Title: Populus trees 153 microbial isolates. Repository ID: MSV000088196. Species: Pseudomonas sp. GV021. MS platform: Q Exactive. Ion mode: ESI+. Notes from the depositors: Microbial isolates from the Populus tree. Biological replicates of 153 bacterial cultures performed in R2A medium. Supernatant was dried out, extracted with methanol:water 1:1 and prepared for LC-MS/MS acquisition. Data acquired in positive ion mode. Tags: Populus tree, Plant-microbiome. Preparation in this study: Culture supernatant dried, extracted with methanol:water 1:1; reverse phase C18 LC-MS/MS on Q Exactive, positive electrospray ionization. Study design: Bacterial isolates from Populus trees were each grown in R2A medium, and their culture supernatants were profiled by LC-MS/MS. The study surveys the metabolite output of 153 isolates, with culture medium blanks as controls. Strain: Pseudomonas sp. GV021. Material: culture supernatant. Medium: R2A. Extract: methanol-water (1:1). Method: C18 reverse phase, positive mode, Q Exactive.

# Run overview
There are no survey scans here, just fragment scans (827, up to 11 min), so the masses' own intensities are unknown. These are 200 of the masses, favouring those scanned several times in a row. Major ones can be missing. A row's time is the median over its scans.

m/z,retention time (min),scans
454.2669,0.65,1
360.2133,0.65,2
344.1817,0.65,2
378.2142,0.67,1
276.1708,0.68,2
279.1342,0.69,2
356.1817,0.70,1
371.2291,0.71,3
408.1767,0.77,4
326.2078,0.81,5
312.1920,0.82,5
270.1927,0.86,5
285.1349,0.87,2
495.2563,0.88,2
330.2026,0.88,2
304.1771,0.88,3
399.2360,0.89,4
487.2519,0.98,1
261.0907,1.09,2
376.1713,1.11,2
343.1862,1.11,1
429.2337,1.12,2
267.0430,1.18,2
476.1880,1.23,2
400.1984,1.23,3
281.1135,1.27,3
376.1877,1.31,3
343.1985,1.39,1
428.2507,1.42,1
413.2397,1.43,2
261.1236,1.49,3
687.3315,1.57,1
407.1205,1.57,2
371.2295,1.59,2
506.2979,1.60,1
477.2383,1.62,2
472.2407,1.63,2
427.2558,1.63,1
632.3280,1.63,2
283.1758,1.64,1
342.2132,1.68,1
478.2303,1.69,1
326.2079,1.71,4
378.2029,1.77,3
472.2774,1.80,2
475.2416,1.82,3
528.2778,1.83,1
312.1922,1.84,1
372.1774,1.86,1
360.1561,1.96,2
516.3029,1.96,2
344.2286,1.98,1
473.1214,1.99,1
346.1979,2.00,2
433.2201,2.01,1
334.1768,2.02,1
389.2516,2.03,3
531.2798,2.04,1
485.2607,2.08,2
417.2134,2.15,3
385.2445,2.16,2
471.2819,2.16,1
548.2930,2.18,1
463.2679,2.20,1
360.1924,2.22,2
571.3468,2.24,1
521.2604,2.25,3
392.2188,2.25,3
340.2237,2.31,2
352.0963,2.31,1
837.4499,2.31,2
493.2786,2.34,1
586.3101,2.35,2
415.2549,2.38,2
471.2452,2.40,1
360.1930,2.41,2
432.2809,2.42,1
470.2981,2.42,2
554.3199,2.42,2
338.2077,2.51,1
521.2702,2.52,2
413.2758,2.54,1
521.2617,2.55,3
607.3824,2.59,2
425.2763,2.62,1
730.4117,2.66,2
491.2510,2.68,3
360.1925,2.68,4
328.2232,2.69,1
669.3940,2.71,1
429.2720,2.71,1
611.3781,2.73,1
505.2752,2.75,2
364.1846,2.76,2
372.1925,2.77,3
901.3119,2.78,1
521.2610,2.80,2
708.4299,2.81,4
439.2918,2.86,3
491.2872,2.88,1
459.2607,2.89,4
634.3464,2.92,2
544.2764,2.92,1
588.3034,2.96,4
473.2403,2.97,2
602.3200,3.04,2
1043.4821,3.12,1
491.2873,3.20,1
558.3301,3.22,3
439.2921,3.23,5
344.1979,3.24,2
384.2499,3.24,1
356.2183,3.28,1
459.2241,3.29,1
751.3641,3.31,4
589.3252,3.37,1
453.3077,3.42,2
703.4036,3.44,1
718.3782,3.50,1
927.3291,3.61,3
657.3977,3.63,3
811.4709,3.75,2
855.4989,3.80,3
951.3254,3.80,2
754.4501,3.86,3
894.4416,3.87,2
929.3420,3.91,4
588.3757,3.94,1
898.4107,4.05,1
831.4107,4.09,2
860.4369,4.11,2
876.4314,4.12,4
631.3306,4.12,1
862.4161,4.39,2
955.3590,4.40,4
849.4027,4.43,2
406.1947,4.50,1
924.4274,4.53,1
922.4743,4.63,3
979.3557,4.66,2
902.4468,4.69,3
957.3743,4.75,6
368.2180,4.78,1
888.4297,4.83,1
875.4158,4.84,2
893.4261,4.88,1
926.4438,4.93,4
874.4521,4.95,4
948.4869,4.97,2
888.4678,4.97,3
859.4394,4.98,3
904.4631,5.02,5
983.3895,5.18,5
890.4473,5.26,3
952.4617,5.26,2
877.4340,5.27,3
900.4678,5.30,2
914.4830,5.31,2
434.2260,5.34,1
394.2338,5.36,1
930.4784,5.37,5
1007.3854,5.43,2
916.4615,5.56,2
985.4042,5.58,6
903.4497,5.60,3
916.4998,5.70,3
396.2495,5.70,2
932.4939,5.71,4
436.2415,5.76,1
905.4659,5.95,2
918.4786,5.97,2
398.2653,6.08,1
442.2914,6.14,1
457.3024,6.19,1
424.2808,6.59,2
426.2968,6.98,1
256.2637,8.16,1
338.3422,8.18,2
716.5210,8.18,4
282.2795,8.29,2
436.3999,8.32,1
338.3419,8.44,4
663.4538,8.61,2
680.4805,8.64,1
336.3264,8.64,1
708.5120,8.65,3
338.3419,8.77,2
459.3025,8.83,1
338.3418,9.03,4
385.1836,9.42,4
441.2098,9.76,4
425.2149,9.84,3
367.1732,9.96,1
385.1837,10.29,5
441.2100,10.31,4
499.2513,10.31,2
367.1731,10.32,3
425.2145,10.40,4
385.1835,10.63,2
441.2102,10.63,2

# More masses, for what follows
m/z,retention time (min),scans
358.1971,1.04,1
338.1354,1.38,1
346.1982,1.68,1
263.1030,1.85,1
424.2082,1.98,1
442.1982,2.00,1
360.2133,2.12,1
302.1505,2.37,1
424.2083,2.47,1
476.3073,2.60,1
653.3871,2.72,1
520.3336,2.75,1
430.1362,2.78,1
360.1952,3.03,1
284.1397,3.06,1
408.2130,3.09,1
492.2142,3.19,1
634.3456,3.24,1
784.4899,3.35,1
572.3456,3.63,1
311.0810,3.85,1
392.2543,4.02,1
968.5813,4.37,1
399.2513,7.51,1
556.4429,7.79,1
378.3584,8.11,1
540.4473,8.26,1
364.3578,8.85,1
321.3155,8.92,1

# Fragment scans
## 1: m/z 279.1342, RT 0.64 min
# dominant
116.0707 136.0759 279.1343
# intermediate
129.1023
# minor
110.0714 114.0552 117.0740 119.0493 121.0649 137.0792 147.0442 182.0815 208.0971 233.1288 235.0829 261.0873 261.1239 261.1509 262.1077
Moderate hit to tyrosyl-proline, NC(Cc1ccc(O)cc1)C(=O)N1CCCC1C(=O)O; C14H18N2O4 as [M+H]+. The formula is firmer than the structure.
Peak formulas, by exact mass: 114.0552 C5H8NO2+ loss of C9H11NO2 | 116.0707 C5H10NO2+ loss of C9H9NO2 | 119.0493 C8H7O+ loss of C6H12N2O3 | 121.0649 C8H9O+ loss of C6H10N2O3 | 136.0759 C8H10NO+ loss of C6H9NO3 | 147.0442 C9H7O2+ loss of C5H12N2O2 | 262.1077 C14H16NO4+ loss of NH3 | 279.1343 precursor

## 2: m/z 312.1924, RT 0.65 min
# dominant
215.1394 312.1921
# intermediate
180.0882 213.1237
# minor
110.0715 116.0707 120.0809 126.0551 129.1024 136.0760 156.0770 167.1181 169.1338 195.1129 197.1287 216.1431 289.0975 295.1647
[M+H]+ of C15H25N3O4; a weak lead is Pro-Pro-Val, CC(C)C(NC(=O)C1CCCN1C(=O)C1CCCN1)C(=O)O or something close to it. Estimated probability 0.52. Likely class: Polypeptides.
Peak formulas, by exact mass: 110.0715 C5H8N3+ | 116.0707 C5H10NO2+ loss of C10H16N2O2 | 120.0809 C8H10N+ loss of C7H16N2O4 | 126.0551 C6H8NO2+ loss of C9H18N2O2 | 156.0770 C6H10N3O2+ loss of C9H16O2 | 169.1338 C9H17N2O+ loss of C6H9NO3 | 195.1129 C10H15N2O2+ loss of C5H11NO2 | 197.1287 C10H17N2O2+ loss of C5H9NO2 | 213.1237 C10H17N2O3+ loss of C5H9NO | 215.1394 C10H19N2O3+ loss of C5H7NO | 312.1921 precursor
Candidates for C15H25N3O4 [M+H]+, with the chance of each: Pro-Pro-Val, CC(C)C(NC(=O)C1CCCN1C(=O)C1CCCN1)C(=O)O, p=0.38 | Pro-Val-Pro, CC(C)C(NC(=O)C1CCCN1)C(=O)N1CCCC1C(=O)O, p=0.05 | not listed, p=0.57

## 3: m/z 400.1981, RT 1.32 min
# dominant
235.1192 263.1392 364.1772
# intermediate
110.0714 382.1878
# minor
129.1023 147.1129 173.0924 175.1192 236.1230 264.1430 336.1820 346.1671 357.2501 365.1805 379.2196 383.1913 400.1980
[M+H]+ of C20H25N5O4; a weak lead is NC(Cc1cnc[nH]1)C(=O)N1CCCC1C(=O)NC(Cc1ccccc1)C(=O)O or something close to it. Estimated probability 0.63. Likely class: Polypeptides.
Peak formulas, by exact mass: 110.0714 C5H8N3+ | 235.1192 C11H15N4O2+ loss of C9H11NO2 | 263.1392 C14H19N2O3+ loss of C6H7N3O | 364.1772 C20H22N5O2+ loss of 2 H2O | 382.1878 C20H24N5O3+ loss of H2O | 400.1980 precursor

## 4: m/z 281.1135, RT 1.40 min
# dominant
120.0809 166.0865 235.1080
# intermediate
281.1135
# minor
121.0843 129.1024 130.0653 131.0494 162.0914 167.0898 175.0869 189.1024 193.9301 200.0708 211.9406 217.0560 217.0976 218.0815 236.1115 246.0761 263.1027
[M+H]+ of C13H16N2O5. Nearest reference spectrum Asp-Phe, C(c1ccccc1)C(NC(=O)C(N)CC(=O)O)C(=O)O; the fit is partial, so an isomer is as likely. Compound class: Organic acids and derivatives > Carboxylic acids and derivatives.
Peak formulas, by exact mass: 120.0809 C8H10N+ loss of C5H7NO5 | 130.0653 C9H8N+ loss of C4H9NO5 | 131.0494 C9H7O+ loss of C4H10N2O4 | 166.0865 C9H12NO2+ loss of C4H5NO3 | 175.0869 C10H11N2O+ loss of C3H6O4 | 189.1024 C11H13N2O+ loss of C2H4O4 | 200.0708 C12H10NO2+ | 217.0976 C12H13N2O2+ loss of CH2O2 + H2O | 218.0815 C12H12NO3+ loss of CH5NO2 | 235.1080 C12H15N2O3+ loss of CH2O2 | 246.0761 C13H12NO4+ loss of H2O + NH3 | 263.1027 C13H15N2O4+ loss of H2O | 281.1135 precursor

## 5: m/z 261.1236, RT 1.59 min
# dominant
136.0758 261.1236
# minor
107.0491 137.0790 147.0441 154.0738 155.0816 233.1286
Tentative: cyclo(tyrosyl-prolyl) (C14H16N2O3, [M+H]+), O=C1C(Cc2ccc(O)cc2)N=C(O)C2CCCN12, or a close isomer. (Carboxylic acids and derivatives).
Peak formulas, by exact mass: 107.0491 C7H7O+ loss of C7H10N2O2 | 136.0758 C8H10NO+ loss of C6H7NO2 | 147.0441 C9H7O2+ loss of C5H10N2O | 155.0816 C7H11N2O2+ loss of C7H6O | 233.1286 C13H17N2O2+ loss of CO | 261.1236 precursor

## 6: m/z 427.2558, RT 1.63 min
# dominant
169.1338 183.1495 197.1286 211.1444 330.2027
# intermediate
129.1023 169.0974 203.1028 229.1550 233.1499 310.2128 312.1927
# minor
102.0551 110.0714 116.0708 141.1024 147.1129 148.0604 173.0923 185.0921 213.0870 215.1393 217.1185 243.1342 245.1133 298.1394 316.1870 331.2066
[M+H]+ of C20H34N4O6; a weak lead is CC(C)CC(NC(=O)C(NC(=O)C1CCCN1)C(C)O)C(=O)N1CCCC1C(=O)O or something close to it. Estimated probability 0.50.
Peak formulas, by exact mass: 102.0551 C4H8NO2+ | 110.0714 C5H8N3+ | 116.0708 C5H10NO2+ | 141.1024 C7H13N2O+ | 147.1129 C6H15N2O2+ | 148.0604 C5H10NO4+ | 169.0974 C8H13N2O2+ | 169.1338 C9H17N2O+ | 173.0923 C7H13N2O3+ | 183.1495 C10H19N2O+ | 185.0921 C8H13N2O3+ | 197.1286 C10H17N2O2+ | 203.1028 C8H15N2O4+ | 211.1444 C11H19N2O2+ | 213.0870 C9H13N2O4+ | 215.1393 C10H19N2O3+ | 217.1185 C9H17N2O4+ | 229.1550 C11H21N2O3+ loss of C9H14N2O3 | 233.1499 C10H21N2O4+ loss of C10H14N2O2 | 243.1342 C11H19N2O4+ loss of C9H16N2O2 | 245.1133 C10H17N2O5+ loss of C10H18N2O | 298.1394 C13H20N3O5+ loss of C7H15NO | 310.2128 C16H28N3O3+ loss of C4H7NO3 | 312.1927 C15H26N3O4+ loss of C5H9NO2 | 316.1870 C14H26N3O5+ loss of C6H9NO | 330.2027 C15H28N3O5+ loss of C5H7NO

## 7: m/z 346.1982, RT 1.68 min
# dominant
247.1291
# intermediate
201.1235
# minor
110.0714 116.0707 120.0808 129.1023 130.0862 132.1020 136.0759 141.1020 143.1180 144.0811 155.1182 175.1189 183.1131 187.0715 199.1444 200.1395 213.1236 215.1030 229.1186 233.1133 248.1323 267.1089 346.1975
[M+H]+ of C15H27N3O6; a weak lead is Ile-Asp-Val, CCC(C)C(N)C(=O)NC(CC(=O)O)C(=O)NC(C(=O)O)C(C)C or something close to it. Estimated probability 0.51.
Peak formulas, by exact mass: 110.0714 C5H8N3+ | 120.0808 C8H10N+ | 132.1020 C6H14NO2+ | 200.1395 C9H18N3O2+ loss of C6H10O4 | 201.1235 C9H17N2O3+ loss of C6H11NO3 | 215.1030 C9H15N2O4+ loss of C6H13NO2 | 229.1186 C10H17N2O4+ loss of C5H11NO2 | 247.1291 C10H19N2O5+ loss of C5H9NO | 346.1975 precursor

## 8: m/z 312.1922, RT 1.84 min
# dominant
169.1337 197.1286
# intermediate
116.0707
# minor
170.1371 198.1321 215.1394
[M+H]+ of C15H25N3O4; a weak lead is Pro-Val-Pro, CC(C)C(NC(=O)C1CCCN1)C(=O)N1CCCC1C(=O)O or something close to it. Estimated probability 0.52.
Peak formulas, by exact mass: 116.0707 C5H10NO2+ loss of C10H16N2O2 | 169.1337 C9H17N2O+ loss of C6H9NO3 | 197.1286 C10H17N2O2+ loss of C5H9NO2
Candidates for C15H25N3O4 [M+H]+, with the chance of each: Pro-Val-Pro, CC(C)C(NC(=O)C1CCCN1)C(=O)N1CCCC1C(=O)O, p=0.30 | Val-pro-pro, CC(C)C(N)C(=O)N1CCCC1C(=O)N1CCCC1C(=O)O, p=0.11 | not listed, p=0.59

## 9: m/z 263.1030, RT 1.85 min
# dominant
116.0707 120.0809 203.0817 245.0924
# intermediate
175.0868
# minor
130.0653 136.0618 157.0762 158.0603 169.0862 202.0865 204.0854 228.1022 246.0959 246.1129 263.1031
[M+H]+ of C13H14N2O4; a weak lead is O=C(O)CC1NC(=O)C(Cc2ccccc2)NC1=O or something close to it. Estimated probability 0.65. Likely class: Carboxylic acids and derivatives.
Peak formulas, by exact mass: 116.0707 C5H10NO2+ loss of C8H5NO2 | 120.0809 C8H10N+ loss of C5H5NO4 | 130.0653 C9H8N+ loss of C4H7NO4 | 175.0868 C10H11N2O+ loss of C3H4O3 | 203.0817 C11H11N2O2+ loss of C2H4O2 | 245.0924 C13H13N2O3+ loss of H2O | 263.1031 precursor

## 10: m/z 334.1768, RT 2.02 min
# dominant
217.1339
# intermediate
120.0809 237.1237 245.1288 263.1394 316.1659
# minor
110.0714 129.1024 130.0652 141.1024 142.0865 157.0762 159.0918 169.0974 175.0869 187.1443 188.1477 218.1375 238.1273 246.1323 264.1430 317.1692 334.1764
[M+H]+ of C17H23N3O4; a weak lead is Pro-Phe-Ala, CC(NC(=O)C(Cc1ccccc1)NC(=O)C1CCCN1)C(=O)O or something close to it. Estimated probability 0.52.
Peak formulas, by exact mass: 120.0809 C8H10N+ | 141.1024 C7H13N2O+ loss of C10H11NO3 | 157.0762 C10H9N2+ loss of C7H15NO4 | 169.0974 C8H13N2O2+ loss of C9H11NO2 | 175.0869 C10H11N2O+ loss of C7H13NO3 | 217.1339 C13H17N2O+ loss of C4H7NO3 | 237.1237 C12H17N2O3+ loss of C5H7NO | 245.1288 C14H17N2O2+ loss of C3H7NO2 | 263.1394 C14H19N2O3+ loss of C3H5NO | 316.1659 C17H22N3O3+ loss of H2O | 334.1764 precursor
Candidates for C17H23N3O4 [M+H]+, with the chance of each: Pro-Phe-Ala, CC(NC(=O)C(Cc1ccccc1)NC(=O)C1CCCN1)C(=O)O, p=0.37 | not listed, p=0.63

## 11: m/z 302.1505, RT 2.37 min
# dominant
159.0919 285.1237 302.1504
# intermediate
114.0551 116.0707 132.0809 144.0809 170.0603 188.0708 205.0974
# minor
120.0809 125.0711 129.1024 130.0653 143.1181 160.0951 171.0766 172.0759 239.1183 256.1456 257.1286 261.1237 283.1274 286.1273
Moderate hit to trp-pro, NC(Cc1c[nH]c2ccccc12)C(=O)N1CCCC1C(=O)O; C16H19N3O3 as [M+H]+. The formula is firmer than the structure.
Peak formulas, by exact mass: 132.0809 C9H10N+ loss of C7H10N2O3 | 144.0809 C10H10N+ loss of C6H10N2O3 | 159.0919 C10H11N2+ loss of C6H9NO3 | 170.0603 C11H8NO+ loss of C5H12N2O2 | 257.1286 C15H17N2O2+ loss of CH3NO | 285.1237 C16H17N2O3+ loss of NH3 | 302.1504 precursor

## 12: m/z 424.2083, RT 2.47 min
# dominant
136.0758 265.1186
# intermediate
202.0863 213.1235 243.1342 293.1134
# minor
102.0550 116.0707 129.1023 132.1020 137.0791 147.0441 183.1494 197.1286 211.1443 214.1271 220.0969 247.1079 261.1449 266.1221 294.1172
[M+H]+ of C20H29N3O7; a weak lead is Tyr-Leu-Glu, CC(C)CC(NC(=O)C(N)Cc1ccc(O)cc1)C(=O)NC(CCC(=O)O)C(=O)O or something close to it. Estimated probability 0.51.
Peak formulas, by exact mass: 132.1020 C6H14NO2+ | 136.0758 C8H10NO+ | 197.1286 C10H17N2O2+ | 202.0863 C12H12NO2+ | 213.1235 C10H17N2O3+ | 243.1342 C11H19N2O4+ loss of C9H11NO3 | 247.1079 C13H15N2O3+ loss of C7H15NO4 | 265.1186 C13H17N2O4+ loss of C7H13NO3 | 293.1134 C14H17N2O5+ loss of C6H13NO2

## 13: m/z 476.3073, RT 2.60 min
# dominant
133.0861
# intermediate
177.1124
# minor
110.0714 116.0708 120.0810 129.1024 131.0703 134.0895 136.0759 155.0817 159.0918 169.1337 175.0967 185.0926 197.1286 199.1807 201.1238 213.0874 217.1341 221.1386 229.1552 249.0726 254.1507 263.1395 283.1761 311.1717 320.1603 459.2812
Likely decaethylene glycol, OCCOCCOCCOCCOCCOCCOCCOCCOCCOCCO or a close isomer (C20H42O11, [M+NH4]+). Estimated probability 0.81.
Peak formulas, by exact mass: 133.0861 C6H13O3+ | 177.1124 C8H17O4+ | 459.2812 C20H43O11+ loss of NH3
Candidates for C20H42O11 [M+NH4]+, with the chance of each: decaethylene glycol, OCCOCCOCCOCCOCCOCCOCCOCCOCCOCCO, p=0.37 | not listed, p=0.63

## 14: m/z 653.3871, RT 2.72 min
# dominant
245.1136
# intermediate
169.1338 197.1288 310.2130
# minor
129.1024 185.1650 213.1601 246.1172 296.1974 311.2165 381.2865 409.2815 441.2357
[M+H]+ of C31H52N6O9; a weak lead is CC(C)CC(NC(=O)C(N)C(C)C)C(=O)N1CCCC1C(=O)NC(C(=O)N1CCCC1C(=O)NC(CCC(=O)O)C(=O)O)C(C)C or something close to it. Estimated probability 0.57.
Peak formulas, by exact mass: 169.1338 C9H17N2O+ | 185.1650 C10H21N2O+ | 197.1288 C10H17N2O2+ | 213.1601 C11H21N2O2+ | 245.1136 C10H17N2O5+ | 310.2130 C16H28N3O3+ | 441.2357 C20H33N4O7+

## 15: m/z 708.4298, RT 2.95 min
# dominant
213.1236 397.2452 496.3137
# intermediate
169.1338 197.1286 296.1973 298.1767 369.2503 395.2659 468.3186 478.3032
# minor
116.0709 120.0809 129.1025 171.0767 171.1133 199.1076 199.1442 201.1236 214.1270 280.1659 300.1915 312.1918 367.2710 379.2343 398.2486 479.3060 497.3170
Likely CC(C)C(NC(=O)C(NC(=O)C1CCCN1C(=O)C(N)C(C)O)C(C)C)C(=O)NC(C(=O)N1CCCC1C(=O)N1CCCC1C(=O)O)C(C)C or a close isomer (C34H57N7O9, [M+H]+). Estimated probability 0.80. Likely class: Polypeptides.
Peak formulas, by exact mass: 116.0709 C5H10NO2+ | 120.0809 C8H10N+ | 169.1338 C9H17N2O+ | 171.0767 C7H11N2O3+ | 171.1133 C8H15N2O2+ | 197.1286 C10H17N2O2+ | 199.1076 C9H15N2O3+ | 199.1442 C10H19N2O2+ | 201.1236 C9H17N2O3+ | 213.1236 C10H17N2O3+ | 280.1659 C14H22N3O3+ | 296.1973 C15H26N3O3+ | 300.1915 C14H26N3O4+ | 312.1918 C15H26N3O4+ | 367.2710 C19H35N4O3+ | 369.2503 C18H33N4O4+ | 395.2659 C20H35N4O4+ | 397.2452 C19H33N4O5+ | 496.3137 C24H42N5O6+

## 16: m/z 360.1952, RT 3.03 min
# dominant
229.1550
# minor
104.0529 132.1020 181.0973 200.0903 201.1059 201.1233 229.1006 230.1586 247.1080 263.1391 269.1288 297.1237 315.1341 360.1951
[M+H]+ of C16H29N3O4S; a weak lead is Met-Pro-Ile, CCC(C)C(NC(=O)C1CCCN1C(=O)C(N)CCSC)C(=O)O or something close to it. Estimated probability 0.51.
Peak formulas, by exact mass: 104.0529 C4H10NS+ | 201.1059 C9H17N2OS+ loss of C7H13NO3 | 201.1233 C9H17N2O3+ loss of C7H13NOS | 229.1006 C10H17N2O2S+ loss of C6H13NO2 | 229.1550 C11H21N2O3+ loss of C5H9NOS | 360.1951 precursor

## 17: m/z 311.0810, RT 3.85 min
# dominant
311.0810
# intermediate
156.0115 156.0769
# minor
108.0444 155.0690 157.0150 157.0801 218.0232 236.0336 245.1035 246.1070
C12H14N4O4S, seen as [M+H]+. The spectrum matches Sulfadimethoxine, COc1cc(NS(=O)(=O)c2ccc(N)cc2)nc(OC)n1 (MSI level 2). A positional isomer or stereoisomer could give the same spectrum. Class: Benzenoids > Benzene and substituted derivatives.
Peak formulas, by exact mass: 108.0444 C6H6NO+ | 156.0115 C6H6NO2S+ (piece *S(=O)(=O)c1ccc(N)cc1) | 156.0769 C6H10N3O2+ (piece *Nc1cc(OC)nc(OC)n1) | 218.0232 C6H8N3O4S+ (piece *S(=O)(=O)Nc1cc(OC)nc(OC)n1) | 245.1035 C12H13N4O2+ loss of H2O2S | 311.0810 precursor

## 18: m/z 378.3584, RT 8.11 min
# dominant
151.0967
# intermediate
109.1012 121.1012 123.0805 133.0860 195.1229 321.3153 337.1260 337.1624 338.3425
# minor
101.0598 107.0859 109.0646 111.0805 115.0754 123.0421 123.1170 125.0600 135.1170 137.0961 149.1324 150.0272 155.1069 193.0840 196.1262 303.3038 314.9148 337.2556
[M+NH4]+ of C21H44O4; a weak lead is 2-[2-(2-pentadecoxyethoxy)ethoxy]ethanol, CCCCCCCCCCCCCCCOCCOCCOCCO or something close to it. Estimated probability 0.53.
Peak formulas, by exact mass: 101.0598 C5H9O2+ | 107.0859 C8H11+ | 109.0646 C7H9O+ | 109.1012 C8H13+ | 111.0805 C7H11O+ | 115.0754 C6H11O2+ | 121.1012 C9H13+ | 123.0805 C8H11O+ | 123.1170 C9H15+ | 135.1170 C10H15+ | 137.0961 C9H13O+ | 149.1324 C11H17+ | 151.0967 C6H15O4+ | 155.1069 C9H15O2+

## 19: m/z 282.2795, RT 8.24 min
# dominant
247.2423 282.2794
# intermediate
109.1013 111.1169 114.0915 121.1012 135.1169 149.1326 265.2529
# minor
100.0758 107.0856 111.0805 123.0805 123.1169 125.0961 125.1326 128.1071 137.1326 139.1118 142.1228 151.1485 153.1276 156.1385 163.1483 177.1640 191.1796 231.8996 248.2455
Tentatively the lipid FA 18:1 amide (C18H35NO, [M+H]+). Estimated probability 0.52.
Peak formulas, by exact mass: 100.0758 C5H10NO+ loss of C13H26 | 107.0856 C8H11+ | 109.1013 C8H13+ loss of C10H23NO | 111.0805 C7H11O+ loss of C11H25N | 111.1169 C8H15+ loss of C10H21NO | 114.0915 C6H12NO+ loss of C12H24 | 121.1012 C9H13+ | 123.0805 C8H11O+ | 123.1169 C9H15+ loss of C9H21NO | 125.0961 C8H13O+ loss of C10H23N | 125.1326 C9H17+ loss of C9H19NO | 128.1071 C7H14NO+ loss of C11H22 | 135.1169 C10H15+ | 137.1326 C10H17+ loss of C8H19NO | 139.1118 C9H15O+ loss of C9H21N | 142.1228 C8H16NO+ loss of C10H20 | 149.1326 C11H17+ | 151.1485 C11H19+ loss of C7H17NO | 153.1276 C10H17O+ loss of C8H19N | 156.1385 C9H18NO+ loss of C9H18 | 247.2423 C18H31+ loss of H2O + NH3 | 265.2529 C18H33O+ loss of NH3 | 282.2794 precursor

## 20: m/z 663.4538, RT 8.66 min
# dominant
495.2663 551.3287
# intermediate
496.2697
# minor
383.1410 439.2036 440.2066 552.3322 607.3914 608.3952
Tris(2,4-di-tert-butylphenyl)phosphate, C42H63O4P, [M+H]+, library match (level 2). SMILES CC(C)(C)c1ccc(OP(=O)(Oc2ccc(C(C)(C)C)cc2C(C)(C)C)Oc2ccc(C(C)(C)C)cc2C(C)(C)C)c(C(C)(C)C)c1 Regioisomers cannot be ruled out by MS2. (Organic acids and derivatives > Organic phosphoric acids and derivatives).
Peak formulas, by exact mass: 383.1410 C22H24O4P+ | 439.2036 C26H32O4P+ | 495.2663 C30H40O4P+ loss of C12H24 | 551.3287 C34H48O4P+ loss of C8H16 | 607.3914 C38H56O4P+ loss of C4H8

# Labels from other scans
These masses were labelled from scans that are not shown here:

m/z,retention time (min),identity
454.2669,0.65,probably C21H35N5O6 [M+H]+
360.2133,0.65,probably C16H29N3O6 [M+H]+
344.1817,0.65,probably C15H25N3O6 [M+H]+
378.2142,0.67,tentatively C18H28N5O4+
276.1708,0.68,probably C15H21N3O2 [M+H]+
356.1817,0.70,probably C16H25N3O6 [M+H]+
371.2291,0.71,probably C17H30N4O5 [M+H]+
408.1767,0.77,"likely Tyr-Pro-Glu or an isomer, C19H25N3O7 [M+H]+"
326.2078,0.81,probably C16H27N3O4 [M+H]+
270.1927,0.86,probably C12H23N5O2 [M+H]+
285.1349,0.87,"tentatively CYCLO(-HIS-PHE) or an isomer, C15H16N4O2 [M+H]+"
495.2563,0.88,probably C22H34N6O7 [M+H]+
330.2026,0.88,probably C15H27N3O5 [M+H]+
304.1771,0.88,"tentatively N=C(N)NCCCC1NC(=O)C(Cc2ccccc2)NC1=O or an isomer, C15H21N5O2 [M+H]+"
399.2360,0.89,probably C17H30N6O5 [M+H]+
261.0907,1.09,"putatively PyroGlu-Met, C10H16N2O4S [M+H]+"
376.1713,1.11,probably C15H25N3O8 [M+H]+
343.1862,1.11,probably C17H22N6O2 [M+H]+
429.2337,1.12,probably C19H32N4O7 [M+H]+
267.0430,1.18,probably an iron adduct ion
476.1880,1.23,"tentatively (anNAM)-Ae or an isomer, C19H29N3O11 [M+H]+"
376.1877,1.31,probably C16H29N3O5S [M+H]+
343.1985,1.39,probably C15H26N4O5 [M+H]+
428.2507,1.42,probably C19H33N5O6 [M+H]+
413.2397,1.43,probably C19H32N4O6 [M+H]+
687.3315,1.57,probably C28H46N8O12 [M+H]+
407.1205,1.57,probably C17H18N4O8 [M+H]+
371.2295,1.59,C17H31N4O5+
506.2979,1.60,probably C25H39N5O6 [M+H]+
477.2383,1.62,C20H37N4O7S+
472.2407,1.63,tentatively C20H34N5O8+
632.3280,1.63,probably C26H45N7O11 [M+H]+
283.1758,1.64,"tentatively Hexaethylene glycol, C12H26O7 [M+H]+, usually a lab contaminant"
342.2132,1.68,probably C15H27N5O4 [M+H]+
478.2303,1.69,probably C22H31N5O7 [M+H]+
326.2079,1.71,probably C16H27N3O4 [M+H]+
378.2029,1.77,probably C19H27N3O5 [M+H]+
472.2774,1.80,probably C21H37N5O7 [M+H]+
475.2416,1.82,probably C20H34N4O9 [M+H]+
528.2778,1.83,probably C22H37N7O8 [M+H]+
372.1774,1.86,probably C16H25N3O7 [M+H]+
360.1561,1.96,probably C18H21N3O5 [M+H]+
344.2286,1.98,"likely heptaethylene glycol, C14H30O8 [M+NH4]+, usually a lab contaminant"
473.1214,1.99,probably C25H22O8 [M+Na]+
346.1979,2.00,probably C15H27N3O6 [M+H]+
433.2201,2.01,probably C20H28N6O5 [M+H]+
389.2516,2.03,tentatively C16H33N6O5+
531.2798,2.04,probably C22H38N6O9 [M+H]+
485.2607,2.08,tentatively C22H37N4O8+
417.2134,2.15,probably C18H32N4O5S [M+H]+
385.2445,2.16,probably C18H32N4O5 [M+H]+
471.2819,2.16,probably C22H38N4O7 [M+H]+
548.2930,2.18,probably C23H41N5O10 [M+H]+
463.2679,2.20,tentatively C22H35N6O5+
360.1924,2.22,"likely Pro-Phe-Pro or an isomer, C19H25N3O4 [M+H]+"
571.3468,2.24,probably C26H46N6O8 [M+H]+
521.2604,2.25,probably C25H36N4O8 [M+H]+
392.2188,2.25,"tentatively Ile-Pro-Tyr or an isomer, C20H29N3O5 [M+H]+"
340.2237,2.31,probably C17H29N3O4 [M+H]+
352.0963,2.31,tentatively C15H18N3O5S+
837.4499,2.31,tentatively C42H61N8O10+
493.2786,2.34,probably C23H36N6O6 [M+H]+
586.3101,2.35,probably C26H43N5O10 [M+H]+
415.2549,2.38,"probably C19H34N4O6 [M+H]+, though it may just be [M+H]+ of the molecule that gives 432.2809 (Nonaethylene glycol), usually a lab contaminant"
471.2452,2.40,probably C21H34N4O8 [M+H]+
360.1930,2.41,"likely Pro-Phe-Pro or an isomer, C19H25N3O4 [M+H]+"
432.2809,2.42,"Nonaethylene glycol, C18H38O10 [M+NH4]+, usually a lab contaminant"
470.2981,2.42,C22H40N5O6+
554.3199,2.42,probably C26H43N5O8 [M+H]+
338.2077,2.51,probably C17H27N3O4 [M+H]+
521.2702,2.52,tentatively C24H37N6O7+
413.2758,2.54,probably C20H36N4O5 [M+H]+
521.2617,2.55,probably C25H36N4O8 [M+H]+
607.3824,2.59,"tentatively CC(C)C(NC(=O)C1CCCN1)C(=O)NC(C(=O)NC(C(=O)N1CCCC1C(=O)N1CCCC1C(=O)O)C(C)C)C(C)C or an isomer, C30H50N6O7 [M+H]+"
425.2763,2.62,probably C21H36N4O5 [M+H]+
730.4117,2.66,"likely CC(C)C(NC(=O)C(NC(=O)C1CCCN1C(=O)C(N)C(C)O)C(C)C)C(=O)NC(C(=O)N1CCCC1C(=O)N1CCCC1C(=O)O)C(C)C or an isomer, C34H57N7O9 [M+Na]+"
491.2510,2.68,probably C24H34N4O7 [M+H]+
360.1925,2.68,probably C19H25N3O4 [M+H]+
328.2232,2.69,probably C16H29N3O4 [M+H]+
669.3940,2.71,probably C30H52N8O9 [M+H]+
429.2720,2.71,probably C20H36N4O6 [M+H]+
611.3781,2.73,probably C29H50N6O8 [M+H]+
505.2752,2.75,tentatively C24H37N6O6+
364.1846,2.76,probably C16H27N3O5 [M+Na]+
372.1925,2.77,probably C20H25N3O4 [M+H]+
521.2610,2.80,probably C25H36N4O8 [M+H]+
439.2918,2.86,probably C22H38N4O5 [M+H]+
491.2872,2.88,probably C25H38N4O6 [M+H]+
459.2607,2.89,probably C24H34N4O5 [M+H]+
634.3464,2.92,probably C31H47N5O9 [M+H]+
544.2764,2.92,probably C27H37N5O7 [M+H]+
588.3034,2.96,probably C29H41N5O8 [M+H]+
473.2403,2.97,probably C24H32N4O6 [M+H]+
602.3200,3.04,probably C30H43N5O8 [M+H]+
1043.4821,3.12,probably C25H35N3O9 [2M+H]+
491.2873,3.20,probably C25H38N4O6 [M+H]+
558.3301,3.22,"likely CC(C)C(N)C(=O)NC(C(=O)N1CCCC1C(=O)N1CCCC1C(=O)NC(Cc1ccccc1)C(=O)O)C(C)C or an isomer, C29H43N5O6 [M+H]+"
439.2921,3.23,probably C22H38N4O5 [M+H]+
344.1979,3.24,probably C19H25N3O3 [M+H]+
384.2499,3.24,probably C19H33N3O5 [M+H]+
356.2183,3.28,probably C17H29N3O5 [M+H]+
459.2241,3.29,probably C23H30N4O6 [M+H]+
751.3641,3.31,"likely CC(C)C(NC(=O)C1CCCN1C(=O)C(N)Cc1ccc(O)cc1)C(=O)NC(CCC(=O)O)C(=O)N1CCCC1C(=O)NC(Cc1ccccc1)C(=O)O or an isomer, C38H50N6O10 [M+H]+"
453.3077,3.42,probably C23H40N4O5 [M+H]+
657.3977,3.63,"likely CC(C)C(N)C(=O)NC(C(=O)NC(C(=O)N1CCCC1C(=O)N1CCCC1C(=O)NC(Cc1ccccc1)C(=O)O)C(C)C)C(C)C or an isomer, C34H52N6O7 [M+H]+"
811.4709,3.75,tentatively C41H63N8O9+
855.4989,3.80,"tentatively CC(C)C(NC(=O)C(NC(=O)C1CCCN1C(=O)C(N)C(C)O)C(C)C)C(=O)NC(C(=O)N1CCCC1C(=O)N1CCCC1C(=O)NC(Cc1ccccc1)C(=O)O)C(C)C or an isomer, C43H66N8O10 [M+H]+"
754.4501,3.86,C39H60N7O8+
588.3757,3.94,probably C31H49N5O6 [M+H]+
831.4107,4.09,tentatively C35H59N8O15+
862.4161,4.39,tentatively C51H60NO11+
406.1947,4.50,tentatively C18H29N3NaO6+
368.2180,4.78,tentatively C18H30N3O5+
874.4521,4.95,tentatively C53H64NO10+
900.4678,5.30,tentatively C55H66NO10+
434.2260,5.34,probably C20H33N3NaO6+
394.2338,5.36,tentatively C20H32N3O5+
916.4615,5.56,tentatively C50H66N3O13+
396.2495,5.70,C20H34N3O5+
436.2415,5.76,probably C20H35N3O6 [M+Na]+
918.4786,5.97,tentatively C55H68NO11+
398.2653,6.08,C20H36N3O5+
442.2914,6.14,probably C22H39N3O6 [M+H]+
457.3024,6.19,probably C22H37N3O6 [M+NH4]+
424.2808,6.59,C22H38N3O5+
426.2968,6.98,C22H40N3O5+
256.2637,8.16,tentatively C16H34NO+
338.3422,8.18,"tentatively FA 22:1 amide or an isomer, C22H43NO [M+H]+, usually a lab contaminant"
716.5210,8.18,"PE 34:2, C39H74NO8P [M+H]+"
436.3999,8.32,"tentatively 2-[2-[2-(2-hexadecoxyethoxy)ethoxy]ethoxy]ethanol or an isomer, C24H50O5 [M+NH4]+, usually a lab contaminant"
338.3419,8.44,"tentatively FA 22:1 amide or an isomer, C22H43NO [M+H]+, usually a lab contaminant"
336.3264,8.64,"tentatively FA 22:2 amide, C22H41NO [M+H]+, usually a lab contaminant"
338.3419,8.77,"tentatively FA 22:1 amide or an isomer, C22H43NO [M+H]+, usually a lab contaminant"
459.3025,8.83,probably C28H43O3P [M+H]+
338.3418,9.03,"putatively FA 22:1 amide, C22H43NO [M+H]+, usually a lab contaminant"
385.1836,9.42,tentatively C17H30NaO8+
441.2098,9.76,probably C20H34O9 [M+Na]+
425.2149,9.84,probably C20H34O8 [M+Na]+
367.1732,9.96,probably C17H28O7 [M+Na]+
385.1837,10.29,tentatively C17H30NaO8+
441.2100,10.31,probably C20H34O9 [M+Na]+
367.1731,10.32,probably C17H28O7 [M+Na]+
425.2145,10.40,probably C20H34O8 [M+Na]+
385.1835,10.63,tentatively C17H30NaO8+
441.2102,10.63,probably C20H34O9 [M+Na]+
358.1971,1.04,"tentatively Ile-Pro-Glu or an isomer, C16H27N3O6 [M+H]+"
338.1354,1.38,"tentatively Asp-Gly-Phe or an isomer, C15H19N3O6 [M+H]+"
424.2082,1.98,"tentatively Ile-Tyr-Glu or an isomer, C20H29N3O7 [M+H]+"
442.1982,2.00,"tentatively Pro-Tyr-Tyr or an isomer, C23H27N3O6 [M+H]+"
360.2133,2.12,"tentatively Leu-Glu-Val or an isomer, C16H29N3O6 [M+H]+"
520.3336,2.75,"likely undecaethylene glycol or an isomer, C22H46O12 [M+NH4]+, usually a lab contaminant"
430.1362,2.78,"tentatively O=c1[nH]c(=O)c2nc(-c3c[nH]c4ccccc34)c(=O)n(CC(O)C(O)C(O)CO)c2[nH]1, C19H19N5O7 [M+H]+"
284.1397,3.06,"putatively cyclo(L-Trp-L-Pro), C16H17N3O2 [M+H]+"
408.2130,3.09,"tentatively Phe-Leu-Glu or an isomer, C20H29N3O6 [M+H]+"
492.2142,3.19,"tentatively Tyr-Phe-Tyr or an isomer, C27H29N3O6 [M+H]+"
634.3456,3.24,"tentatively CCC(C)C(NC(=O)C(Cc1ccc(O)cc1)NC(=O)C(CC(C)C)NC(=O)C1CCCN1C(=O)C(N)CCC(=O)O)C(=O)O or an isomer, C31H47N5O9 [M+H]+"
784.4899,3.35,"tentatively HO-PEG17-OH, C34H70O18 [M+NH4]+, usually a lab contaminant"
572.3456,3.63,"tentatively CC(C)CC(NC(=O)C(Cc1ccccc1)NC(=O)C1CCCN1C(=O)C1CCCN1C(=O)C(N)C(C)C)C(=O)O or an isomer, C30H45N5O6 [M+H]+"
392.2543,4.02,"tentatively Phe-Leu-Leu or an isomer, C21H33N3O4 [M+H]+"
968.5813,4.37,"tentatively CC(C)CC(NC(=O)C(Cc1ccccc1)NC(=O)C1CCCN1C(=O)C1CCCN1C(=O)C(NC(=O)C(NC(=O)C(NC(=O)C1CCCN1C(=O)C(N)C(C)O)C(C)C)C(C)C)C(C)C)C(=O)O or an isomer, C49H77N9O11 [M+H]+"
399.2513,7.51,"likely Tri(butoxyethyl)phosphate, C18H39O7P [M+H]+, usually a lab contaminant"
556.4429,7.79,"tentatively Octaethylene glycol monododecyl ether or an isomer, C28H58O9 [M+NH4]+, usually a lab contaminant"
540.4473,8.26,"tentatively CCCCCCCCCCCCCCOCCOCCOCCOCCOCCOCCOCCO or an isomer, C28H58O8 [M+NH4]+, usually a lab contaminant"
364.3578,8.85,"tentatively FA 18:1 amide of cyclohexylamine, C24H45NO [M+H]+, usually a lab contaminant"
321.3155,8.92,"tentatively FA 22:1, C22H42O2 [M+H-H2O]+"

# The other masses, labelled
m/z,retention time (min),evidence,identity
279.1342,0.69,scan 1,"tentatively tyrosyl-proline or an isomer, C14H18N2O4 [M+H]+"
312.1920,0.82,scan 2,"tentatively Pro-Pro-Val or an isomer, C15H25N3O4 [M+H]+"
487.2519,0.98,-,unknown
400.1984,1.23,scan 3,"tentatively NC(Cc1cnc[nH]1)C(=O)N1CCCC1C(=O)NC(Cc1ccccc1)C(=O)O or an isomer, C20H25N5O4 [M+H]+"
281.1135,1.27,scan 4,"tentatively Asp-Phe or an isomer, C13H16N2O5 [M+H]+"
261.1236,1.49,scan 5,"tentatively cyclo(tyrosyl-prolyl) or an isomer, C14H16N2O3 [M+H]+"
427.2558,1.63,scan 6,"tentatively CC(C)CC(NC(=O)C(NC(=O)C1CCCN1)C(C)O)C(=O)N1CCCC1C(=O)O or an isomer, C20H34N4O6 [M+H]+"
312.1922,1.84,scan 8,"tentatively Pro-Val-Pro or an isomer, C15H25N3O4 [M+H]+"
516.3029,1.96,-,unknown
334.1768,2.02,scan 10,"tentatively Pro-Phe-Ala or an isomer, C17H23N3O4 [M+H]+"
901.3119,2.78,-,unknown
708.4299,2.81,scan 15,"likely CC(C)C(NC(=O)C(NC(=O)C1CCCN1C(=O)C(N)C(C)O)C(C)C)C(=O)NC(C(=O)N1CCCC1C(=O)N1CCCC1C(=O)O)C(C)C or an isomer, C34H57N7O9 [M+H]+"
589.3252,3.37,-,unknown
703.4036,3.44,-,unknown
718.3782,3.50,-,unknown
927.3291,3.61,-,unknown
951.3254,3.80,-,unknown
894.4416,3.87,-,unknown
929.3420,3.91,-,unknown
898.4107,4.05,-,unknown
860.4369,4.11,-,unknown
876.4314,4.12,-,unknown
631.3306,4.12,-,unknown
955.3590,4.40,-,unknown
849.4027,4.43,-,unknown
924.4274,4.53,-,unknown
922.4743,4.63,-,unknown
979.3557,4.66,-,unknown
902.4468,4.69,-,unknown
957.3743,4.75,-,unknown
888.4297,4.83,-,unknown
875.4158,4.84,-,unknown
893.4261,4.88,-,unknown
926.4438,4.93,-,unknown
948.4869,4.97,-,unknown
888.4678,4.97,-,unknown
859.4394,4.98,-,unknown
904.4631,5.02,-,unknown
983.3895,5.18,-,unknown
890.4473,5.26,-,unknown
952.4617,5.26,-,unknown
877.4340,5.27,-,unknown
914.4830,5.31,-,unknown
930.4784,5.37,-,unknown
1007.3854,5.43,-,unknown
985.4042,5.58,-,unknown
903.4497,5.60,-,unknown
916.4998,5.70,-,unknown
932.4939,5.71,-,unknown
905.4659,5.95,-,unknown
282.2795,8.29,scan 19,"tentatively FA 18:1 amide, C18H35NO [M+H]+, usually a lab contaminant"
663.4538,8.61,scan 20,"putatively Tris(2,4-di-tert-butylphenyl)phosphate, C42H63O4P [M+H]+, usually a lab contaminant"
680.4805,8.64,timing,"probably [M+NH4]+ of the molecule that gives 663.4538 (putatively Tris(2,4-di-tert-butylphenyl)phosphate), usually a lab contaminant"
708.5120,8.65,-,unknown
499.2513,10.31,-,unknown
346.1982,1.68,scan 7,"tentatively Ile-Asp-Val or an isomer, C15H27N3O6 [M+H]+"
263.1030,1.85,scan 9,"tentatively O=C(O)CC1NC(=O)C(Cc2ccccc2)NC1=O or an isomer, C13H14N2O4 [M+H]+"
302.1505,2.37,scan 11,"tentatively trp-pro or an isomer, C16H19N3O3 [M+H]+"
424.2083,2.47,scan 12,"tentatively Tyr-Leu-Glu or an isomer, C20H29N3O7 [M+H]+"
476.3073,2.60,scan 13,"likely decaethylene glycol or an isomer, C20H42O11 [M+NH4]+, usually a lab contaminant"
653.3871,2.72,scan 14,"tentatively CC(C)CC(NC(=O)C(N)C(C)C)C(=O)N1CCCC1C(=O)NC(C(=O)N1CCCC1C(=O)NC(CCC(=O)O)C(=O)O)C(C)C or an isomer, C31H52N6O9 [M+H]+"
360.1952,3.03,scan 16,"tentatively Met-Pro-Ile or an isomer, C16H29N3O4S [M+H]+"
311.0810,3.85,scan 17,"putatively Sulfadimethoxine, C12H14N4O4S [M+H]+, often an added standard"
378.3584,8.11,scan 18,"tentatively 2-[2-(2-pentadecoxyethoxy)ethoxy]ethanol or an isomer, C21H44O4 [M+NH4]+, usually a lab contaminant"

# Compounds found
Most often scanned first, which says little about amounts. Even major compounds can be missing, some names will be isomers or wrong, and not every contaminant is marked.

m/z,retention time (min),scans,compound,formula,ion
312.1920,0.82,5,tentatively Pro-Pro-Val or an isomer,C15H25N3O4,[M+H]+
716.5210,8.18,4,PE 34:2,C39H74NO8P,[M+H]+
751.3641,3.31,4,likely CC(C)C(NC(=O)C1CCCN1C(=O)C(N)Cc1ccc(O)cc1)C(=O)NC(CCC(=O)O)C(=O)N1CCCC1C(=O)NC(Cc1ccccc1)C(=O)O or an isomer,C38H50N6O10,[M+H]+
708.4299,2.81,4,likely CC(C)C(NC(=O)C(NC(=O)C1CCCN1C(=O)C(N)C(C)O)C(C)C)C(=O)NC(C(=O)N1CCCC1C(=O)N1CCCC1C(=O)O)C(C)C or an isomer,C34H57N7O9,[M+H]+
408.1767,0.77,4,likely Tyr-Pro-Glu or an isomer,C19H25N3O7,[M+H]+
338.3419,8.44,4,"tentatively FA 22:1 amide or an isomer, usually a lab contaminant",C22H43NO,[M+H]+
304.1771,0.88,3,tentatively N=C(N)NCCCC1NC(=O)C(Cc2ccccc2)NC1=O or an isomer,C15H21N5O2,[M+H]+
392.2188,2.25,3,tentatively Ile-Pro-Tyr or an isomer,C20H29N3O5,[M+H]+
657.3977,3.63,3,likely CC(C)C(N)C(=O)NC(C(=O)NC(C(=O)N1CCCC1C(=O)N1CCCC1C(=O)NC(Cc1ccccc1)C(=O)O)C(C)C)C(C)C or an isomer,C34H52N6O7,[M+H]+
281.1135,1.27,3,tentatively Asp-Phe or an isomer,C13H16N2O5,[M+H]+
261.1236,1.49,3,tentatively cyclo(tyrosyl-prolyl) or an isomer,C14H16N2O3,[M+H]+
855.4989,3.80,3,tentatively CC(C)C(NC(=O)C(NC(=O)C1CCCN1C(=O)C(N)C(C)O)C(C)C)C(=O)NC(C(=O)N1CCCC1C(=O)N1CCCC1C(=O)NC(Cc1ccccc1)C(=O)O)C(C)C or an isomer,C43H66N8O10,[M+H]+
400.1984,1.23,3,tentatively NC(Cc1cnc[nH]1)C(=O)N1CCCC1C(=O)NC(Cc1ccccc1)C(=O)O or an isomer,C20H25N5O4,[M+H]+
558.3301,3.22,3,likely CC(C)C(N)C(=O)NC(C(=O)N1CCCC1C(=O)N1CCCC1C(=O)NC(Cc1ccccc1)C(=O)O)C(C)C or an isomer,C29H43N5O6,[M+H]+
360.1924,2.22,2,likely Pro-Phe-Pro or an isomer,C19H25N3O4,[M+H]+
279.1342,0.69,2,tentatively tyrosyl-proline or an isomer,C14H18N2O4,[M+H]+
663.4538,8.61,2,"putatively Tris(2,4-di-tert-butylphenyl)phosphate, usually a lab contaminant",C42H63O4P,[M+H]+
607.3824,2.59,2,tentatively CC(C)C(NC(=O)C1CCCN1)C(=O)NC(C(=O)NC(C(=O)N1CCCC1C(=O)N1CCCC1C(=O)O)C(C)C)C(C)C or an isomer,C30H50N6O7,[M+H]+
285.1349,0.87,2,tentatively CYCLO(-HIS-PHE) or an isomer,C15H16N4O2,[M+H]+
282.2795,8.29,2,"tentatively FA 18:1 amide, usually a lab contaminant",C18H35NO,[M+H]+
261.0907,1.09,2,putatively PyroGlu-Met,C10H16N2O4S,[M+H]+
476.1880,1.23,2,tentatively (anNAM)-Ae or an isomer,C19H29N3O11,[M+H]+
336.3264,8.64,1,"tentatively FA 22:2 amide, usually a lab contaminant",C22H41NO,[M+H]+
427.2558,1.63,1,tentatively CC(C)CC(NC(=O)C(NC(=O)C1CCCN1)C(C)O)C(=O)N1CCCC1C(=O)O or an isomer,C20H34N4O6,[M+H]+
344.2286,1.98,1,"likely heptaethylene glycol, usually a lab contaminant",C14H30O8,[M+NH4]+
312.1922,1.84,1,tentatively Pro-Val-Pro or an isomer,C15H25N3O4,[M+H]+
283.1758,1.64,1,"tentatively Hexaethylene glycol, usually a lab contaminant",C12H26O7,[M+H]+
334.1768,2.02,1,tentatively Pro-Phe-Ala or an isomer,C17H23N3O4,[M+H]+
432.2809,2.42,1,"Nonaethylene glycol, usually a lab contaminant",C18H38O10,[M+NH4]+
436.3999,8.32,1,"tentatively 2-[2-[2-(2-hexadecoxyethoxy)ethoxy]ethoxy]ethanol or an isomer, usually a lab contaminant",C24H50O5,[M+NH4]+
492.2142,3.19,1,tentatively Tyr-Phe-Tyr or an isomer,C27H29N3O6,[M+H]+
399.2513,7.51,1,"likely Tri(butoxyethyl)phosphate, usually a lab contaminant",C18H39O7P,[M+H]+
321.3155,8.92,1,tentatively FA 22:1,C22H42O2,[M+H-H2O]+
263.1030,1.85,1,tentatively O=C(O)CC1NC(=O)C(Cc2ccccc2)NC1=O or an isomer,C13H14N2O4,[M+H]+
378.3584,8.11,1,"tentatively 2-[2-(2-pentadecoxyethoxy)ethoxy]ethanol or an isomer, usually a lab contaminant",C21H44O4,[M+NH4]+
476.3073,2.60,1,"likely decaethylene glycol or an isomer, usually a lab contaminant",C20H42O11,[M+NH4]+
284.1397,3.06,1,putatively cyclo(L-Trp-L-Pro),C16H17N3O2,[M+H]+
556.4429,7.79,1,"tentatively Octaethylene glycol monododecyl ether or an isomer, usually a lab contaminant",C28H58O9,[M+NH4]+
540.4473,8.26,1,"tentatively CCCCCCCCCCCCCCOCCOCCOCCOCCOCCOCCOCCO or an isomer, usually a lab contaminant",C28H58O8,[M+NH4]+
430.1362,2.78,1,tentatively O=c1[nH]c(=O)c2nc(-c3c[nH]c4ccccc34)c(=O)n(CC(O)C(O)C(O)CO)c2[nH]1,C19H19N5O7,[M+H]+
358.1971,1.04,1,tentatively Ile-Pro-Glu or an isomer,C16H27N3O6,[M+H]+
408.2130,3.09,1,tentatively Phe-Leu-Glu or an isomer,C20H29N3O6,[M+H]+
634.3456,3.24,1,tentatively CCC(C)C(NC(=O)C(Cc1ccc(O)cc1)NC(=O)C(CC(C)C)NC(=O)C1CCCN1C(=O)C(N)CCC(=O)O)C(=O)O or an isomer,C31H47N5O9,[M+H]+
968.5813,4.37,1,tentatively CC(C)CC(NC(=O)C(Cc1ccccc1)NC(=O)C1CCCN1C(=O)C1CCCN1C(=O)C(NC(=O)C(NC(=O)C(NC(=O)C1CCCN1C(=O)C(N)C(C)O)C(C)C)C(C)C)C(C)C)C(=O)O or an isomer,C49H77N9O11,[M+H]+
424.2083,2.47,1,tentatively Tyr-Leu-Glu or an isomer,C20H29N3O7,[M+H]+
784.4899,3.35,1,"tentatively HO-PEG17-OH, usually a lab contaminant",C34H70O18,[M+NH4]+
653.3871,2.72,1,tentatively CC(C)CC(NC(=O)C(N)C(C)C)C(=O)N1CCCC1C(=O)NC(C(=O)N1CCCC1C(=O)NC(CCC(=O)O)C(=O)O)C(C)C or an isomer,C31H52N6O9,[M+H]+
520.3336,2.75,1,"likely undecaethylene glycol or an isomer, usually a lab contaminant",C22H46O12,[M+NH4]+
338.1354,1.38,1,tentatively Asp-Gly-Phe or an isomer,C15H19N3O6,[M+H]+
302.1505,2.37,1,tentatively trp-pro or an isomer,C16H19N3O3,[M+H]+
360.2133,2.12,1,tentatively Leu-Glu-Val or an isomer,C16H29N3O6,[M+H]+
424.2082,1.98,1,tentatively Ile-Tyr-Glu or an isomer,C20H29N3O7,[M+H]+
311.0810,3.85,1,"putatively Sulfadimethoxine, often an added standard",C12H14N4O4S,[M+H]+
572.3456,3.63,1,tentatively CC(C)CC(NC(=O)C(Cc1ccccc1)NC(=O)C1CCCN1C(=O)C1CCCN1C(=O)C(N)C(C)C)C(=O)O or an isomer,C30H45N5O6,[M+H]+
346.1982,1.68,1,tentatively Ile-Asp-Val or an isomer,C15H27N3O6,[M+H]+
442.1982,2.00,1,tentatively Pro-Tyr-Tyr or an isomer,C23H27N3O6,[M+H]+
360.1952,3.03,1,tentatively Met-Pro-Ile or an isomer,C16H29N3O4S,[M+H]+
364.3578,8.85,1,"tentatively FA 18:1 amide of cyclohexylamine, usually a lab contaminant",C24H45NO,[M+H]+
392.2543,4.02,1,tentatively Phe-Leu-Leu or an isomer,C21H33N3O4,[M+H]+